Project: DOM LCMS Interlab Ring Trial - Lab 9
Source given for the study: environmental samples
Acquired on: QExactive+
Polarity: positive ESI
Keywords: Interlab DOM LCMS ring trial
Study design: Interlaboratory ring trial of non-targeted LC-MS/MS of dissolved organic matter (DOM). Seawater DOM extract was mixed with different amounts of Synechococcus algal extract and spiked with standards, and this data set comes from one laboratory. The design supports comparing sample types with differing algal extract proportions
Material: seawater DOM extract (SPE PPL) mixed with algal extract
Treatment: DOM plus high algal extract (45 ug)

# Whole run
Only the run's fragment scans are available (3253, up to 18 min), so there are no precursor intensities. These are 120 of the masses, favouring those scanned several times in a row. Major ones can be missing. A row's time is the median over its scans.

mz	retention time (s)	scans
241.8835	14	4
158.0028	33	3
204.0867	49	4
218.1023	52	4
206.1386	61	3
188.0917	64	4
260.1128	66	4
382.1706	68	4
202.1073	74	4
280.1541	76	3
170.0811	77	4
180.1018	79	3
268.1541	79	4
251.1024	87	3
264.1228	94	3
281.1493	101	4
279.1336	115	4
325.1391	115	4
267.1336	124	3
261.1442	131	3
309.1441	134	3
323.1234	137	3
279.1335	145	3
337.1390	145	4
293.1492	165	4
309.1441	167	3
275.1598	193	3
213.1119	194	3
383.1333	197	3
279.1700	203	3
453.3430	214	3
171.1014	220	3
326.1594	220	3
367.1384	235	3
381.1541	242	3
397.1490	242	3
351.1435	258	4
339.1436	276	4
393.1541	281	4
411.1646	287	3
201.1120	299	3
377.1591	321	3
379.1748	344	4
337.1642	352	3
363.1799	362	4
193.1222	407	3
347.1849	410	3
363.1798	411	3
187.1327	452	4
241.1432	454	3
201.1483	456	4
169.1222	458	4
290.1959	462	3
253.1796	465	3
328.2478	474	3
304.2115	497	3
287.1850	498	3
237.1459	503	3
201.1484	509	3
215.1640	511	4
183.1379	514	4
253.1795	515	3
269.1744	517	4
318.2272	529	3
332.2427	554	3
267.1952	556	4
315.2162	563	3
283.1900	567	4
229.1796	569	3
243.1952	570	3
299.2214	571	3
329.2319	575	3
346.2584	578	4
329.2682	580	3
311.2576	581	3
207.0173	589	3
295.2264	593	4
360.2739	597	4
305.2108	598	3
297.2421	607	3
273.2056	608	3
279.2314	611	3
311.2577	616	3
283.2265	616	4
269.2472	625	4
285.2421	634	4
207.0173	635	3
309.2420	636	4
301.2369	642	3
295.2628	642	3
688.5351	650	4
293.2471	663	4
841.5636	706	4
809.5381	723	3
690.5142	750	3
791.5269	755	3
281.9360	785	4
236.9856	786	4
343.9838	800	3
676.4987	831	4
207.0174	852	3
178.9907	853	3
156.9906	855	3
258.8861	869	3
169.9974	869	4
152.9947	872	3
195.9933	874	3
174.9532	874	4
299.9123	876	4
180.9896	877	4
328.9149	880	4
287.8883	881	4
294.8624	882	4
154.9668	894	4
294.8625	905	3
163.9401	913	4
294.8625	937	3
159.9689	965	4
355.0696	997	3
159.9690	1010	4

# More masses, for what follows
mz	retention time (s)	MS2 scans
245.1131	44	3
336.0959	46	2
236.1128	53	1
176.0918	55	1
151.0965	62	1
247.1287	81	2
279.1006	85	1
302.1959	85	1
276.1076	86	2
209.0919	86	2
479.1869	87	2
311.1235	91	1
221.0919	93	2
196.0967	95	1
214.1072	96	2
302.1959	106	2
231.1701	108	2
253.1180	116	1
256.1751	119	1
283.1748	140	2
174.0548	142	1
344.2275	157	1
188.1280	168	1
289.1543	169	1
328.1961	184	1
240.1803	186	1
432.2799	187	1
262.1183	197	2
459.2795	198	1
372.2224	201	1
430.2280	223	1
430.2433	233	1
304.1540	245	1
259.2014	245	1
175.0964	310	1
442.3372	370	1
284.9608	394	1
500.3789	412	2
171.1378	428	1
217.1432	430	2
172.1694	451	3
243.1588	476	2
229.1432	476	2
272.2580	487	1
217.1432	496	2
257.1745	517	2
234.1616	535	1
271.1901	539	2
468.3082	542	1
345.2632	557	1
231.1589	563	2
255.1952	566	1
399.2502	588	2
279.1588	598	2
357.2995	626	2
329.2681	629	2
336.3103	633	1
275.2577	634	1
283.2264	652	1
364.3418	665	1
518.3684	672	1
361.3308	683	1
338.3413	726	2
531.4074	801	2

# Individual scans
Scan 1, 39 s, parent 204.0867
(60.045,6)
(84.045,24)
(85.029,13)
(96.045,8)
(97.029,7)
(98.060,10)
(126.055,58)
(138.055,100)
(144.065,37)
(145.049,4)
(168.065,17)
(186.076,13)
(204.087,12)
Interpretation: Level 2: N-acetylglucosamine | C8H15NO6 | [M+H-H2O]+ | C(C)(O)=NC1C(O)OC(CO)C(O)C1O The spectrum does not separate it from N-Acetyl-D-Mannosamine (CC(=O)NC(C=O)C(O)C(O)C(O)CO).
Peak formulas, by exact mass:
- 60.045: C2H6NO+
- 84.045: C4H6NO+
- 96.045: C5H6NO+
- 97.029: C5H5O2+
- 98.060: C5H8NO+
- 126.055: C6H8NO2+
- 138.055: C7H8NO2+
- 144.065: C6H10NO3+
- 168.065: C8H10NO3+
- 186.076: C8H12NO4+
- 204.087: C8H14NO5+ (precursor)

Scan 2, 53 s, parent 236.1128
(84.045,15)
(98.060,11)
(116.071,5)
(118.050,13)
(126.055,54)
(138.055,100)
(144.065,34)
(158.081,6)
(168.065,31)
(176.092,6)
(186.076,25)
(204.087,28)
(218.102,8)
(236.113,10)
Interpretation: Likely Methyl 2-acetamido-2-deoxy-glucopyranoside, COC1OC(CO)C(O)C(O)C1NC(C)=O or a close isomer (C9H17NO6, [M+H]+). Class: Organooxygen compounds.
Peak formulas, by exact mass:
- 84.045: C4H6NO+
- 98.060: C5H8NO+
- 116.071: C5H10NO2+
- 118.050: C4H8NO3+
- 126.055: C6H8NO2+
- 138.055: C7H8NO2+
- 144.065: C6H10NO3+
- 158.081: C7H12NO3+
- 168.065: C8H10NO3+
- 176.092: C7H14NO4+
- 186.076: C8H12NO4+
- 204.087: C8H14NO5+
- 218.102: C9H16NO5+
- 236.113: C9H18NO6+ (precursor)

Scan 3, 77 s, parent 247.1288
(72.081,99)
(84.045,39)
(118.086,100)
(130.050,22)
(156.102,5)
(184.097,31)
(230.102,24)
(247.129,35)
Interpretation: Likely gamma-glutamylvaline, CC(C)C(NC(=O)CCC(N)C(=O)O)C(=O)O (C10H18N2O5, [M+H]+). Class: Carboxylic acids and derivatives.
Structure candidates for C10H18N2O5 [M+H]+, most likely first:
- gamma-glutamylvaline, CC(C)C(NC(=O)CCC(N)C(=O)O)C(=O)O (0.71)
- 2-amino-5-[[(1S)-1-carboxybutyl]amino]-5-oxopentanoic acid, CCCC(NC(=O)CCC(N)C(=O)O)C(=O)O (0.04)
- something else (0.25)
Peak formulas, by exact mass:
- 72.081: C4H10N+ valine immonium
- 84.045: C4H6NO+
- 118.086: C5H12NO2+ (*NC(C(=O)O)C(C)C)
- 130.050: C5H8NO3+ (*C(=O)CCC(N)C(=O)O)
- 156.102: C8H14NO2+
- 184.097: C9H14NO3+
- 230.102: C10H16NO5+
- 247.129: C10H19N2O5+ (precursor)

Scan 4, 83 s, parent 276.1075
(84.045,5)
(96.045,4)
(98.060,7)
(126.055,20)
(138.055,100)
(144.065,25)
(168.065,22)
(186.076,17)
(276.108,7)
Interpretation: Likely N-Acetylmuramic Acid, CC(=O)NC1C(O)OC(CO)C(O)C1OC(C)C(=O)O (C11H19NO8, [M+H-H2O]+).
Structure candidates, most likely first:
- N-Acetylmuramic Acid, CC(=O)NC1C(O)OC(CO)C(O)C1OC(C)C(=O)O as [M+H-H2O]+ (0.77)
- CC(O)=NC1C2OCC(O2)C(O)C1OC(C)C(=O)O as [M+H]+ (0.13)
- something else (0.10)
Peak formulas, by exact mass:
- 84.045: C4H6NO+
- 96.045: C5H6NO+
- 98.060: C5H8NO+
- 126.055: C6H8NO2+
- 138.055: C7H8NO2+
- 144.065: C6H10NO3+
- 168.065: C8H10NO3+
- 186.076: C8H12NO4+
- 276.108: C11H18NO7+ (precursor)

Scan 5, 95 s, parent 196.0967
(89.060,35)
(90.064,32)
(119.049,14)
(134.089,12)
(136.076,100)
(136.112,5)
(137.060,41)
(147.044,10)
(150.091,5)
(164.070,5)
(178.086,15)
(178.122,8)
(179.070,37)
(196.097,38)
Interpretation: Formula C10H13NO3, ion [M+H]+. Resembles Tyrosine methyl ester (COC(=O)C(N)Cc1ccc(O)cc1) but not peak for peak; possibly an isomer.
Peak formulas, by exact mass:
- 119.049: C8H7O+
- 136.076: C8H10NO+
- 137.060: C8H9O2+
- 147.044: C9H7O2+
- 179.070: C10H11O3+
- 196.097: C10H14NO3+ (precursor)

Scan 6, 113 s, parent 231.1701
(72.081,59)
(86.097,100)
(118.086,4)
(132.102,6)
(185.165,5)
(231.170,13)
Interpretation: [M+H]+ of C11H22N2O3; a weak lead is ValylIsoleucine, CCC(C)C(NC(=O)C(N)C(C)C)C(=O)O or something close to it.
Peak formulas, by exact mass:
- 72.081: C4H10N+
- 86.097: C5H12N+
- 118.086: C5H12NO2+
- 132.102: C6H14NO2+
- 185.165: C10H21N2O+
- 231.170: C11H23N2O3+ (precursor)

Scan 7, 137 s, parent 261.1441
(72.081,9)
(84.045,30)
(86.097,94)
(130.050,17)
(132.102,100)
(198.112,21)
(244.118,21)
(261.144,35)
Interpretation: gamma-Glutamylleucine, C11H20N2O5, [M+H]+, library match (level 2). SMILES CC(C)CC(NC(=O)CCC(N)C(=O)O)C(=O)O Isomers are not excluded.
Peak formulas, by exact mass:
- 84.045: C4H6NO+
- 86.097: C5H12N+
- 130.050: C5H8NO3+
- 132.102: C6H14NO2+
- 198.112: C10H16NO3+
- 244.118: C11H18NO5+
- 261.144: C11H21N2O5+ (precursor)

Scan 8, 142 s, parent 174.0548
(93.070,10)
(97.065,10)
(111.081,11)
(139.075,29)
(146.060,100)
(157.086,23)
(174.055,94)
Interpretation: [M+H]+ of C10H7NO2; a weak lead is 2-quinolinecarboxylic acid, O=C(O)c1ccc2ccccc2n1 or something close to it.
Structure candidates for C10H7NO2 [M+H]+, most likely first:
- 2-quinolinecarboxylic acid, O=C(O)c1ccc2ccccc2n1 (0.45)
- something else (0.55)
Peak formulas, by exact mass:
- 146.060: C9H8NO+
- 174.055: C10H8NO2+ (precursor)

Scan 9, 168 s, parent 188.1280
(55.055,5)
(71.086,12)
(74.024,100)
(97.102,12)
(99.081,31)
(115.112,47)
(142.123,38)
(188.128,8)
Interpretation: Tentatively 2-amino-4-oxononanoic acid, CCCCCC(=O)CC(N)C(=O)O (C9H17NO3, [M+H]+).
Structure candidates for C9H17NO3 [M+H]+, most likely first:
- 2-amino-4-oxononanoic acid, CCCCCC(=O)CC(N)C(=O)O (0.69)
- something else (0.31)
Peak formulas, by exact mass:
- 55.055: C4H7+
- 71.086: C5H11+
- 74.024: C2H4NO2+
- 97.102: C7H13+
- 99.081: C6H11O+
- 115.112: C7H15O+
- 142.123: C8H16NO+
- 188.128: C9H18NO3+ (precursor)

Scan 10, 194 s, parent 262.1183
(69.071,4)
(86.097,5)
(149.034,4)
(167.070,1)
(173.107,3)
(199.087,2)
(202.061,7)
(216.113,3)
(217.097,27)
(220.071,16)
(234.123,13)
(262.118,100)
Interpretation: Likely Imazapyr, CC(C)C1(C)NC(c2ncccc2C(=O)O)=NC1=O (C13H15N3O3, [M+H]+).
Structure candidates for C13H15N3O3 [M+H]+, most likely first:
- Imazapyr, CC(C)C1(C)NC(c2ncccc2C(=O)O)=NC1=O (0.86)
- something else (0.14)
Peak formulas, by exact mass:
- 69.071: C5H9+
- 86.097: C5H12N+
- 149.034: C7H5N2O2+
- 167.070: C9H11O3+
- 173.107: C11H13N2+
- 199.087: C12H11N2O+
- 202.061: C10H8N3O2+
- 216.113: C12H14N3O+
- 217.097: C12H13N2O2+
- 220.071: C10H10N3O3+
- 234.123: C12H16N3O2+
- 262.118: C13H16N3O3+ (precursor)

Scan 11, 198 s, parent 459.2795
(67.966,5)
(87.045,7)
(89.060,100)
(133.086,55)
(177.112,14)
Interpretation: Best structure, with high confidence: decaethylene glycol, OCCOCCOCCOCCOCCOCCOCCOCCOCCOCCO (C20H42O11, [M+H]+).
Structure candidates for C20H42O11 [M+H]+, most likely first:
- decaethylene glycol, OCCOCCOCCOCCOCCOCCOCCOCCOCCOCCO (0.91)
- something else (0.09)
Peak formulas, by exact mass:
- 87.045: C4H7O2+
- 89.060: C4H9O2+ (*CCOCCO)
- 133.086: C6H13O3+ (*CCOCCOCCO)
- 177.112: C8H17O4+ (*CCOCCOCCOCCO)

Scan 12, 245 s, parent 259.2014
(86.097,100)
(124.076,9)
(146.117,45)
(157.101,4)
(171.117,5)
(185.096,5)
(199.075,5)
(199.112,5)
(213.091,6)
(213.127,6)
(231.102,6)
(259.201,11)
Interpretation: [M+H]+ of C13H26N2O3; a weak lead is Leu-leu-ome, COC(=O)C(CC(C)C)NC(=O)C(N)CC(C)C or something close to it. This scan alone may not settle the call.
Peak formulas, by exact mass:
- 86.097: C5H12N+
- 124.076: C7H10NO+
- 146.117: C7H16NO2+
- 259.201: C13H27N2O3+ (precursor)

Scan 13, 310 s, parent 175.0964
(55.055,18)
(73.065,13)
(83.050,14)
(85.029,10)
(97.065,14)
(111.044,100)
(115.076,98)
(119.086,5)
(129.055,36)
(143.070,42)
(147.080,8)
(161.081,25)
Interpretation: Likely Dimethyl adipate, COC(=O)CCCCC(=O)OC (C8H14O4, [M+H]+).
Structure candidates for C8H14O4 [M+H]+, most likely first:
- Dimethyl adipate, COC(=O)CCCCC(=O)OC (0.75)
- something else (0.25)
Peak formulas, by exact mass:
- 55.055: C4H7+
- 73.065: C4H9O+
- 83.050: C5H7O+
- 85.029: C4H5O2+
- 97.065: C6H9O+
- 111.044: C6H7O2+
- 115.076: C6H11O2+ (*CCCCC(=O)OC)
- 129.055: C6H9O3+
- 143.070: C7H11O3+
- 161.081: C7H13O4+

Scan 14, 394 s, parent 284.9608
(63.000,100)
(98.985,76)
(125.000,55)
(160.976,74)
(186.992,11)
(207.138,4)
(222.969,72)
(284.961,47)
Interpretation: [M+H]+ of Tris(2-chloroethyl) phosphate (C6H12Cl3O4P); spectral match. O=P(OCCCl)(OCCCl)OCCCl

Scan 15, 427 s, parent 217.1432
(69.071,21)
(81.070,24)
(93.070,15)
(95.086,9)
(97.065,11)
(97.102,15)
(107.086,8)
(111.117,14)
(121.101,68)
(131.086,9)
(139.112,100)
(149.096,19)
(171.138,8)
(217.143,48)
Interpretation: [M+H]+, C11H20O4, COC(=O)CCCCCCCCC(=O)O, 10-Methoxy-10-oxodecanoic acid [level 2].
Peak formulas, by exact mass:
- 69.071: C5H9+
- 81.070: C6H9+
- 93.070: C7H9+
- 95.086: C7H11+
- 97.065: C6H9O+
- 97.102: C7H13+
- 107.086: C8H11+
- 111.117: C8H15+
- 121.101: C9H13+
- 131.086: C10H11+
- 139.112: C9H15O+
- 149.096: C10H13O+
- 171.138: C10H19O2+
- 217.143: C11H21O4+ (precursor)

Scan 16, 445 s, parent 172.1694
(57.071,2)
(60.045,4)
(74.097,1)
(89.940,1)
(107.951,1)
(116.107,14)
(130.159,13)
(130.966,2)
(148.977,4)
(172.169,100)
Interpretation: Tentatively N,N-Dibutylacetamide, CCCCN(CCCC)C(C)=O (C10H21NO, [M+H]+).
Structure candidates for C10H21NO [M+H]+, most likely first:
- N,N-Dibutylacetamide, CCCCN(CCCC)C(C)=O (0.67)
- something else (0.33)
Peak formulas, by exact mass:
- 57.071: C4H9+
- 60.045: C2H6NO+
- 74.097: C4H12N+
- 116.107: C6H14NO+
- 130.159: C8H20N+
- 172.169: C10H22NO+ (precursor)

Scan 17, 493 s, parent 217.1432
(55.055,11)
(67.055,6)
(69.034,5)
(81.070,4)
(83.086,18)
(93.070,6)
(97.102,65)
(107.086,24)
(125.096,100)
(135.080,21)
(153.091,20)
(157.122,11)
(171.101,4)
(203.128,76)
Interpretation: Likely Dimethyl azelate, COC(=O)CCCCCCCC(=O)OC (C11H20O4, [M+H]+).
Structure candidates for C11H20O4 [M+H]+, most likely first:
- Dimethyl azelate, COC(=O)CCCCCCCC(=O)OC (0.71)
- 10-Methoxy-10-oxodecanoic acid, COC(=O)CCCCCCCCC(=O)O (0.04)
- something else (0.25)
Peak formulas, by exact mass:
- 55.055: C4H7+
- 67.055: C5H7+
- 69.034: C4H5O+
- 81.070: C6H9+
- 83.086: C6H11+
- 93.070: C7H9+
- 97.102: C7H13+
- 107.086: C8H11+
- 125.096: C8H13O+
- 135.080: C9H11O+
- 153.091: C9H13O2+
- 157.122: C9H17O2+ (*CCCCCCCC(=O)OC)
- 171.101: C9H15O3+
- 203.128: C10H19O4+

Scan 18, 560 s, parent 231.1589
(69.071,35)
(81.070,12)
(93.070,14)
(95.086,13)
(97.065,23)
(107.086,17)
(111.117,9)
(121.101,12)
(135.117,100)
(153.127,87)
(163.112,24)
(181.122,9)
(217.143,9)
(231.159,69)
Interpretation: [M+H]+ of C12H22O4; a weak lead is 11-methoxy-11-oxoundecanoic acid, COC(=O)CCCCCCCCCC(=O)O or something close to it.
Structure candidates for C12H22O4 [M+H]+, most likely first:
- 11-methoxy-11-oxoundecanoic acid, COC(=O)CCCCCCCCCC(=O)O (0.11)
- Dodecanedioic acid, O=C(O)CCCCCCCCCCC(=O)O (0.11)
- something else (0.78)
Peak formulas, by exact mass:
- 69.071: C5H9+
- 81.070: C6H9+
- 93.070: C7H9+
- 95.086: C7H11+
- 97.065: C6H9O+
- 107.086: C8H11+
- 111.117: C8H15+
- 121.101: C9H13+
- 135.117: C10H15+
- 153.127: C10H17O+
- 163.112: C11H15O+
- 181.122: C11H17O2+
- 217.143: C11H21O4+
- 231.159: C12H23O4+ (precursor)

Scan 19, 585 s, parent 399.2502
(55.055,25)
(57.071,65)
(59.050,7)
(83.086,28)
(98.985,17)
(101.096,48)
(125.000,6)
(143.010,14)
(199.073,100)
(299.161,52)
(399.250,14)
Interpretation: Best structure, with high confidence: Tri(butoxyethyl)phosphate, CCCCOCCOP(=O)(OCCOCCCC)OCCOCCCC (C18H39O7P, [M+H]+). Class: Organic phosphoric acids and derivatives.
Structure candidates for C18H39O7P [M+H]+, most likely first:
- Tri(butoxyethyl)phosphate, CCCCOCCOP(=O)(OCCOCCCC)OCCOCCCC (0.97)
- something else (0.03)
Peak formulas, by exact mass:
- 55.055: C4H7+
- 57.071: C4H9+ (*CCCC)
- 59.050: C3H7O+
- 83.086: C6H11+
- 98.985: H4O4P+
- 101.096: C6H13O+ (*CCOCCCC)
- 125.000: C2H6O4P+
- 143.010: C2H8O5P+
- 199.073: C6H16O5P+
- 399.250: C18H40O7P+ (precursor)

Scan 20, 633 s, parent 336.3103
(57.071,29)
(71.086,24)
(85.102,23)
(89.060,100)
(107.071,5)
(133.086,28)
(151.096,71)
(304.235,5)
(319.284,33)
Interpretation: Likely Triethylene Glycol Monododecyl Ether, CCCCCCCCCCCCOCCOCCOCCO or a close isomer (C18H38O4, [M+NH4]+).
Peak formulas, by exact mass:
- 57.071: C4H9+
- 71.086: C5H11+
- 85.102: C6H13+
- 107.071: C4H11O3+
- 151.096: C6H15O4+
- 319.284: C18H39O4+

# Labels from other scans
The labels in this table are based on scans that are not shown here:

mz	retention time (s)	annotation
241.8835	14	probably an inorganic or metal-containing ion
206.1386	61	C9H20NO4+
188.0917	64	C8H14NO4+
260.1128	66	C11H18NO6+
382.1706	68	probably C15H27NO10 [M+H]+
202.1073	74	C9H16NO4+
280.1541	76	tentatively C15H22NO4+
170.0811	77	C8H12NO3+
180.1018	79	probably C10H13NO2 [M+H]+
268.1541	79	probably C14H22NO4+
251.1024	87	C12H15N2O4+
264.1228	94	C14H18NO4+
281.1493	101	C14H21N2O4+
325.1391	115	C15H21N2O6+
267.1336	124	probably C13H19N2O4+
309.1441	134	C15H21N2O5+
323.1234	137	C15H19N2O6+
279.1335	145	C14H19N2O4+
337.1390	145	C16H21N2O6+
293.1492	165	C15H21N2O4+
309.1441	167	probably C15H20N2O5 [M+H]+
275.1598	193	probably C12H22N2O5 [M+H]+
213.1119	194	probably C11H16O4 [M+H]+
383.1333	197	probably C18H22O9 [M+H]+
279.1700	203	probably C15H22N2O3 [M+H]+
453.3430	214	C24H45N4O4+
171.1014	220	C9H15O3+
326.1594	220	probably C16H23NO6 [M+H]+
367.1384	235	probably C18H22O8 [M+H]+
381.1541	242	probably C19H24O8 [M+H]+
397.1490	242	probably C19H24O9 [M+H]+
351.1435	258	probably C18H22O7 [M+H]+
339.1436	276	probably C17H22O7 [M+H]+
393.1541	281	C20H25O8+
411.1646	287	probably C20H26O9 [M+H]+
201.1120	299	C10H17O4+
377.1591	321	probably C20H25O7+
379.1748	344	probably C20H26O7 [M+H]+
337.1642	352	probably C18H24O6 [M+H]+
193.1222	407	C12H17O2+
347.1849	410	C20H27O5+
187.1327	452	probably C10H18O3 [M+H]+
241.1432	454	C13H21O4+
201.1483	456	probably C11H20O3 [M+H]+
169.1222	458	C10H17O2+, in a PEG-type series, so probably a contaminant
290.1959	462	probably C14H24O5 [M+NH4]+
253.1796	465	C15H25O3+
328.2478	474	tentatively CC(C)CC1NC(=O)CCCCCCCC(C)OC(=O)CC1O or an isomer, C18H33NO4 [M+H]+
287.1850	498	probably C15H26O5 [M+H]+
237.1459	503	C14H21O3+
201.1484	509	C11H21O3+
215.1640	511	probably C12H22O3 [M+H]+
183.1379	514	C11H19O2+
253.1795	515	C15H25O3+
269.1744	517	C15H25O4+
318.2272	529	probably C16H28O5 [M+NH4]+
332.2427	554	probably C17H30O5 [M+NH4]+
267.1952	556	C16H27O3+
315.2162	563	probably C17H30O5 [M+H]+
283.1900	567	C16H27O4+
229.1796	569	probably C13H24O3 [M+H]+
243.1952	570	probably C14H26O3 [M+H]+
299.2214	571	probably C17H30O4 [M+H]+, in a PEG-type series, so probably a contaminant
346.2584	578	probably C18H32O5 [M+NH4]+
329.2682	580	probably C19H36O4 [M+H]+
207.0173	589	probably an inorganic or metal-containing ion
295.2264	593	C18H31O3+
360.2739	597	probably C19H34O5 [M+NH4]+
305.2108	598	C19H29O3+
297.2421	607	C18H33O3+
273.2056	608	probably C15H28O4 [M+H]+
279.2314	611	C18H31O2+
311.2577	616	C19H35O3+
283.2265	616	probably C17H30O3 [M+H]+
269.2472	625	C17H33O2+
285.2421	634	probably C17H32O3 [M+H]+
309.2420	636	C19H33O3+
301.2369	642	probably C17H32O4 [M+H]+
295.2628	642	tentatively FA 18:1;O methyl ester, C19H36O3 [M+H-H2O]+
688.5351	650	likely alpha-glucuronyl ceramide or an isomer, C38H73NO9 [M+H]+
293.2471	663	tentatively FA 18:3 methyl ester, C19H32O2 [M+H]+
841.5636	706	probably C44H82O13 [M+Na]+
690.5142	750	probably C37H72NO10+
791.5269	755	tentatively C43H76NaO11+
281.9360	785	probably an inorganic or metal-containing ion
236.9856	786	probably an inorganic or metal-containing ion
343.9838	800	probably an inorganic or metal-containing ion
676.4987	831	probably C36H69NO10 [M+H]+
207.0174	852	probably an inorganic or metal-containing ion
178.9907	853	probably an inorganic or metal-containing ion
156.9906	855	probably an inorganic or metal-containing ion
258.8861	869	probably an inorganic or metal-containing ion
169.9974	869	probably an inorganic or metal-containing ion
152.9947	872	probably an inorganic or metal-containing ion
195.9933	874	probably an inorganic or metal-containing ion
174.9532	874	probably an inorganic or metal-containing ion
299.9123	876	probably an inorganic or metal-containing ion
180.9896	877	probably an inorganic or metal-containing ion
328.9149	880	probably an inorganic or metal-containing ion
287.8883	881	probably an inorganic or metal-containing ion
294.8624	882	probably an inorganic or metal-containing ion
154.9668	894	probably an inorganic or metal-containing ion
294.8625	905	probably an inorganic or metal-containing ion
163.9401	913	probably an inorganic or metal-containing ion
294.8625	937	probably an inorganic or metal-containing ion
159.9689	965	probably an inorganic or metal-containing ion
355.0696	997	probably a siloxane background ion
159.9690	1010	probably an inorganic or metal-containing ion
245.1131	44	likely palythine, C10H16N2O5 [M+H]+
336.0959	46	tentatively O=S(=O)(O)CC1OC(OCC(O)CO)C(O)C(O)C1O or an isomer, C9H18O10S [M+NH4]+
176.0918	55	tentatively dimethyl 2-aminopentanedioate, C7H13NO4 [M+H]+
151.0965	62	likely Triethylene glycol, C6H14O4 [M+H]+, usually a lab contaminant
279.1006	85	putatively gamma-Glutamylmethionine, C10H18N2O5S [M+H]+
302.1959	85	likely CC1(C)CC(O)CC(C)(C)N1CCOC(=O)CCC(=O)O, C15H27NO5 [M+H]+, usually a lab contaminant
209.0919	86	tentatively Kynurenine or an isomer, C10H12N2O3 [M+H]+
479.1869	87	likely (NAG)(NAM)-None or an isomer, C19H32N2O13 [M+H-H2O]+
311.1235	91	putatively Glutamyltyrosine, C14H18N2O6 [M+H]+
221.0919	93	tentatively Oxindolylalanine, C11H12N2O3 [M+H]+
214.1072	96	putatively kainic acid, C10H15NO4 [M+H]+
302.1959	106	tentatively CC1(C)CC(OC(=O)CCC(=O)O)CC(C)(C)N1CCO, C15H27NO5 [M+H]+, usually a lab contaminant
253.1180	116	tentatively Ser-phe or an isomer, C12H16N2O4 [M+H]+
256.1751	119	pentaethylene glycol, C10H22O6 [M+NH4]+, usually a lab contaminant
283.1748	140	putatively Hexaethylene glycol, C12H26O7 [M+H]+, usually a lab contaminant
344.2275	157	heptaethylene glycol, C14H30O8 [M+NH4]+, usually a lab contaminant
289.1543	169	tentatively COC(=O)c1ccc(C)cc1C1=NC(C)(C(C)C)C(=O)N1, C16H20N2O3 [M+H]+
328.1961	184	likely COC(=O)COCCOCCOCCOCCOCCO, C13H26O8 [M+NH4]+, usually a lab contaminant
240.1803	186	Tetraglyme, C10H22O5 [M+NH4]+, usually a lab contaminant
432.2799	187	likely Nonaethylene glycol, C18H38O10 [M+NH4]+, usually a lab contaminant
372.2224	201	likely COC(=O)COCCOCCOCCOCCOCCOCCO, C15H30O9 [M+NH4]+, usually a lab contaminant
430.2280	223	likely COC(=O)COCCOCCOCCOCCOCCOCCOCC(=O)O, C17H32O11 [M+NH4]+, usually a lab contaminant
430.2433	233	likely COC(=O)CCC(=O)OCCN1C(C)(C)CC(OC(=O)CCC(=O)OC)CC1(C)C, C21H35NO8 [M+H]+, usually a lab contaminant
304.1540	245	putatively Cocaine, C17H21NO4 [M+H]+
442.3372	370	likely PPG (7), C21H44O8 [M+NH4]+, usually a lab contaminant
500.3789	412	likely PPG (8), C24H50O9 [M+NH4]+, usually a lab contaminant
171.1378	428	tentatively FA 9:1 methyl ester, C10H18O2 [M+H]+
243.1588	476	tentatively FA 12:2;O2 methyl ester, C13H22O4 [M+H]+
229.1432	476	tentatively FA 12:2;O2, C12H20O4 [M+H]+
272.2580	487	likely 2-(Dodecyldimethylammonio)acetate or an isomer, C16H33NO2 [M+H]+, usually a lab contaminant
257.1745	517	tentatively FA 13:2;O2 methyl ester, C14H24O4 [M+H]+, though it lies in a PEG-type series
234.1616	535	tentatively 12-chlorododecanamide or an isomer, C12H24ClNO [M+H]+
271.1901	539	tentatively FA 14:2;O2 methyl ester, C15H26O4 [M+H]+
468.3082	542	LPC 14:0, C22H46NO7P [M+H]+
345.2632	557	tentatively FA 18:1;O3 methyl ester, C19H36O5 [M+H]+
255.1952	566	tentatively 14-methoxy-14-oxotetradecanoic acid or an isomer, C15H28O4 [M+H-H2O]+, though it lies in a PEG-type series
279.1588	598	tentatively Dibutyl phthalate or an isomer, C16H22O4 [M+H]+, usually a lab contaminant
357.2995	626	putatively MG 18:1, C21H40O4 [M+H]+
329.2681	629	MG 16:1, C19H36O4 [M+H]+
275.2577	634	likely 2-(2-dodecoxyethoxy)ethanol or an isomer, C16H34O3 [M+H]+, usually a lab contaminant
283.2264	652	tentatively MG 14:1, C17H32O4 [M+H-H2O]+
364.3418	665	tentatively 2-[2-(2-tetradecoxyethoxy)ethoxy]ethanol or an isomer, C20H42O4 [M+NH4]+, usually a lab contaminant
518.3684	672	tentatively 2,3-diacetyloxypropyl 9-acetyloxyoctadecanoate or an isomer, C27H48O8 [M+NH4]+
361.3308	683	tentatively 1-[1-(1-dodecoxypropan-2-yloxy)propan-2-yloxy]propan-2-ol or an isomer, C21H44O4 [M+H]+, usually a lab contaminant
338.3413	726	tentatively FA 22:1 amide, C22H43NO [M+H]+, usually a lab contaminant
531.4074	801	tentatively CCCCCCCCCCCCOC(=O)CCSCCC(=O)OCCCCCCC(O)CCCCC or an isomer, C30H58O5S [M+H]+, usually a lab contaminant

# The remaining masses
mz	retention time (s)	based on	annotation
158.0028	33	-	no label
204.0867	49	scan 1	putatively N-acetylglucosamine or an isomer, C8H15NO6 [M+H-H2O]+
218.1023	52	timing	probably [M+H-H2O]+ of the molecule that gives 236.1128 (likely Methyl 2-acetamido-2-deoxy-glucopyranoside or an isomer)
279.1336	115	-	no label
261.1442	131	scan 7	putatively gamma-Glutamylleucine or an isomer, C11H20N2O5 [M+H]+
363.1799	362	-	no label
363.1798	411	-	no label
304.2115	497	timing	probably [M+NH4]+ of the molecule that gives 287.1850 (C15H26O5)
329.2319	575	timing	probably [M+H]+ of the molecule that gives 346.2584 (C18H32O5)
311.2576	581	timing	probably [M+H-H2O]+ of the molecule that gives 329.2682 (C19H36O4)
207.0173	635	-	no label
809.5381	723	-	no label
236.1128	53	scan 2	likely Methyl 2-acetamido-2-deoxy-glucopyranoside or an isomer, C9H17NO6 [M+H]+
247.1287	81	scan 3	likely gamma-glutamylvaline, C10H18N2O5 [M+H]+
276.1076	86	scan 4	likely N-Acetylmuramic Acid, C11H19NO8 [M+H-H2O]+
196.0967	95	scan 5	tentatively Tyrosine methyl ester or an isomer, C10H13NO3 [M+H]+
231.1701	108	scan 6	tentatively ValylIsoleucine or an isomer, C11H22N2O3 [M+H]+
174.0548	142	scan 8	tentatively 2-quinolinecarboxylic acid or an isomer, C10H7NO2 [M+H]+
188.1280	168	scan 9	tentatively 2-amino-4-oxononanoic acid, C9H17NO3 [M+H]+
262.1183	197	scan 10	likely Imazapyr, C13H15N3O3 [M+H]+
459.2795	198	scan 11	decaethylene glycol, C20H42O11 [M+H]+, usually a lab contaminant
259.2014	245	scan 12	tentatively Leu-leu-ome or an isomer, C13H26N2O3 [M+H]+
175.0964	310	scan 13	likely Dimethyl adipate, C8H14O4 [M+H]+, usually a lab contaminant
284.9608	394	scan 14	putatively Tris(2-chloroethyl) phosphate, C6H12Cl3O4P [M+H]+, usually a lab contaminant
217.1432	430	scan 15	putatively 10-Methoxy-10-oxodecanoic acid, C11H20O4 [M+H]+, usually a lab contaminant
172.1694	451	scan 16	tentatively N,N-Dibutylacetamide, C10H21NO [M+H]+, usually a lab contaminant
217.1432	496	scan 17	likely Dimethyl azelate, C11H20O4 [M+H]+
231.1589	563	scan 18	tentatively 11-methoxy-11-oxoundecanoic acid or an isomer, C12H22O4 [M+H]+
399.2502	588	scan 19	Tri(butoxyethyl)phosphate, C18H39O7P [M+H]+, usually a lab contaminant
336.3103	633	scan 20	likely Triethylene Glycol Monododecyl Ether or an isomer, C18H38O4 [M+NH4]+, usually a lab contaminant

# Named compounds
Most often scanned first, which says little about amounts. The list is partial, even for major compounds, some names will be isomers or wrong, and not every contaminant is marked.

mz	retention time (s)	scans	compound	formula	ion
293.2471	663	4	tentatively FA 18:3 methyl ester	C19H32O2	[M+H]+
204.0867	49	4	putatively N-acetylglucosamine or an isomer	C8H15NO6	[M+H-H2O]+
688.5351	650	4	likely alpha-glucuronyl ceramide or an isomer	C38H73NO9	[M+H]+
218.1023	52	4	likely Methyl 2-acetamido-2-deoxy-glucopyranoside or an isomer	C9H17NO6	probably [M+H-H2O]+
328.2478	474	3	tentatively CC(C)CC1NC(=O)CCCCCCCC(C)OC(=O)CC1O or an isomer	C18H33NO4	[M+H]+
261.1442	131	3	putatively gamma-Glutamylleucine or an isomer	C11H20N2O5	[M+H]+
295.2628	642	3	tentatively FA 18:1;O methyl ester	C19H36O3	[M+H-H2O]+
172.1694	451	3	tentatively N,N-Dibutylacetamide, usually a lab contaminant	C10H21NO	[M+H]+
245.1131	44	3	likely palythine	C10H16N2O5	[M+H]+
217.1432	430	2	putatively 10-Methoxy-10-oxodecanoic acid, usually a lab contaminant	C11H20O4	[M+H]+
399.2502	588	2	Tri(butoxyethyl)phosphate, usually a lab contaminant	C18H39O7P	[M+H]+
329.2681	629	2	MG 16:1	C19H36O4	[M+H]+
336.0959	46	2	tentatively O=S(=O)(O)CC1OC(OCC(O)CO)C(O)C(O)C1O or an isomer	C9H18O10S	[M+NH4]+
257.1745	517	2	tentatively FA 13:2;O2 methyl ester	C14H24O4	[M+H]+
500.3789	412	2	likely PPG (8), usually a lab contaminant	C24H50O9	[M+NH4]+
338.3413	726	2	tentatively FA 22:1 amide, usually a lab contaminant	C22H43NO	[M+H]+
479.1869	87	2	likely (NAG)(NAM)-None or an isomer	C19H32N2O13	[M+H-H2O]+
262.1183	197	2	likely Imazapyr	C13H15N3O3	[M+H]+
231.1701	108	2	tentatively ValylIsoleucine or an isomer	C11H22N2O3	[M+H]+
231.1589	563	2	tentatively 11-methoxy-11-oxoundecanoic acid or an isomer	C12H22O4	[M+H]+
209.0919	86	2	tentatively Kynurenine or an isomer	C10H12N2O3	[M+H]+
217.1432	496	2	likely Dimethyl azelate	C11H20O4	[M+H]+
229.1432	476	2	tentatively FA 12:2;O2	C12H20O4	[M+H]+
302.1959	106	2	tentatively CC1(C)CC(OC(=O)CCC(=O)O)CC(C)(C)N1CCO, usually a lab contaminant	C15H27NO5	[M+H]+
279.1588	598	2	tentatively Dibutyl phthalate or an isomer, usually a lab contaminant	C16H22O4	[M+H]+
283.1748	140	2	putatively Hexaethylene glycol, usually a lab contaminant	C12H26O7	[M+H]+
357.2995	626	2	putatively MG 18:1	C21H40O4	[M+H]+
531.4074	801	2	tentatively CCCCCCCCCCCCOC(=O)CCSCCC(=O)OCCCCCCC(O)CCCCC or an isomer, usually a lab contaminant	C30H58O5S	[M+H]+
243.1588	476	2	tentatively FA 12:2;O2 methyl ester	C13H22O4	[M+H]+
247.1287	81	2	likely gamma-glutamylvaline	C10H18N2O5	[M+H]+
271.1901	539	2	tentatively FA 14:2;O2 methyl ester	C15H26O4	[M+H]+
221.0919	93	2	tentatively Oxindolylalanine	C11H12N2O3	[M+H]+
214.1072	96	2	putatively kainic acid	C10H15NO4	[M+H]+
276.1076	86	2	likely N-Acetylmuramic Acid	C11H19NO8	[M+H-H2O]+
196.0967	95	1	tentatively Tyrosine methyl ester or an isomer	C10H13NO3	[M+H]+
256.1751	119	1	pentaethylene glycol, usually a lab contaminant	C10H22O6	[M+NH4]+
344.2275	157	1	heptaethylene glycol, usually a lab contaminant	C14H30O8	[M+NH4]+
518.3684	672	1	tentatively 2,3-diacetyloxypropyl 9-acetyloxyoctadecanoate or an isomer	C27H48O8	[M+NH4]+
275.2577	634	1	likely 2-(2-dodecoxyethoxy)ethanol or an isomer, usually a lab contaminant	C16H34O3	[M+H]+
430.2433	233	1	likely COC(=O)CCC(=O)OCCN1C(C)(C)CC(OC(=O)CCC(=O)OC)CC1(C)C, usually a lab contaminant	C21H35NO8	[M+H]+
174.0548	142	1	tentatively 2-quinolinecarboxylic acid or an isomer	C10H7NO2	[M+H]+
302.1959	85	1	likely CC1(C)CC(O)CC(C)(C)N1CCOC(=O)CCC(=O)O, usually a lab contaminant	C15H27NO5	[M+H]+
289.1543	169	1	tentatively COC(=O)c1ccc(C)cc1C1=NC(C)(C(C)C)C(=O)N1	C16H20N2O3	[M+H]+
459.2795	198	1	decaethylene glycol, usually a lab contaminant	C20H42O11	[M+H]+
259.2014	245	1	tentatively Leu-leu-ome or an isomer	C13H26N2O3	[M+H]+
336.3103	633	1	likely Triethylene Glycol Monododecyl Ether or an isomer, usually a lab contaminant	C18H38O4	[M+NH4]+
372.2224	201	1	likely COC(=O)COCCOCCOCCOCCOCCOCCO, usually a lab contaminant	C15H30O9	[M+NH4]+
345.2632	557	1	tentatively FA 18:1;O3 methyl ester	C19H36O5	[M+H]+
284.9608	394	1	putatively Tris(2-chloroethyl) phosphate, usually a lab contaminant	C6H12Cl3O4P	[M+H]+
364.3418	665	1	tentatively 2-[2-(2-tetradecoxyethoxy)ethoxy]ethanol or an isomer, usually a lab contaminant	C20H42O4	[M+NH4]+
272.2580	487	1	likely 2-(Dodecyldimethylammonio)acetate or an isomer, usually a lab contaminant	C16H33NO2	[M+H]+
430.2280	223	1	likely COC(=O)COCCOCCOCCOCCOCCOCCOCC(=O)O, usually a lab contaminant	C17H32O11	[M+NH4]+
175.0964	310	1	likely Dimethyl adipate, usually a lab contaminant	C8H14O4	[M+H]+
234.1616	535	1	tentatively 12-chlorododecanamide or an isomer	C12H24ClNO	[M+H]+
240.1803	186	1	Tetraglyme, usually a lab contaminant	C10H22O5	[M+NH4]+
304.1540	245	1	putatively Cocaine	C17H21NO4	[M+H]+
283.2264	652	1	tentatively MG 14:1	C17H32O4	[M+H-H2O]+
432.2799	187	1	likely Nonaethylene glycol, usually a lab contaminant	C18H38O10	[M+NH4]+
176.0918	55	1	tentatively dimethyl 2-aminopentanedioate	C7H13NO4	[M+H]+
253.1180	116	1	tentatively Ser-phe or an isomer	C12H16N2O4	[M+H]+
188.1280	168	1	tentatively 2-amino-4-oxononanoic acid	C9H17NO3	[M+H]+
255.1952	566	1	tentatively 14-methoxy-14-oxotetradecanoic acid or an isomer	C15H28O4	[M+H-H2O]+
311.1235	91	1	putatively Glutamyltyrosine	C14H18N2O6	[M+H]+
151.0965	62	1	likely Triethylene glycol, usually a lab contaminant	C6H14O4	[M+H]+
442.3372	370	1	likely PPG (7), usually a lab contaminant	C21H44O8	[M+NH4]+
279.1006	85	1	putatively gamma-Glutamylmethionine	C10H18N2O5S	[M+H]+
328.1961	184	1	likely COC(=O)COCCOCCOCCOCCOCCO, usually a lab contaminant	C13H26O8	[M+NH4]+
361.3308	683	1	tentatively 1-[1-(1-dodecoxypropan-2-yloxy)propan-2-yloxy]propan-2-ol or an isomer, usually a lab contaminant	C21H44O4	[M+H]+
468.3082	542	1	LPC 14:0	C22H46NO7P	[M+H]+
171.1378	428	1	tentatively FA 9:1 methyl ester	C10H18O2	[M+H]+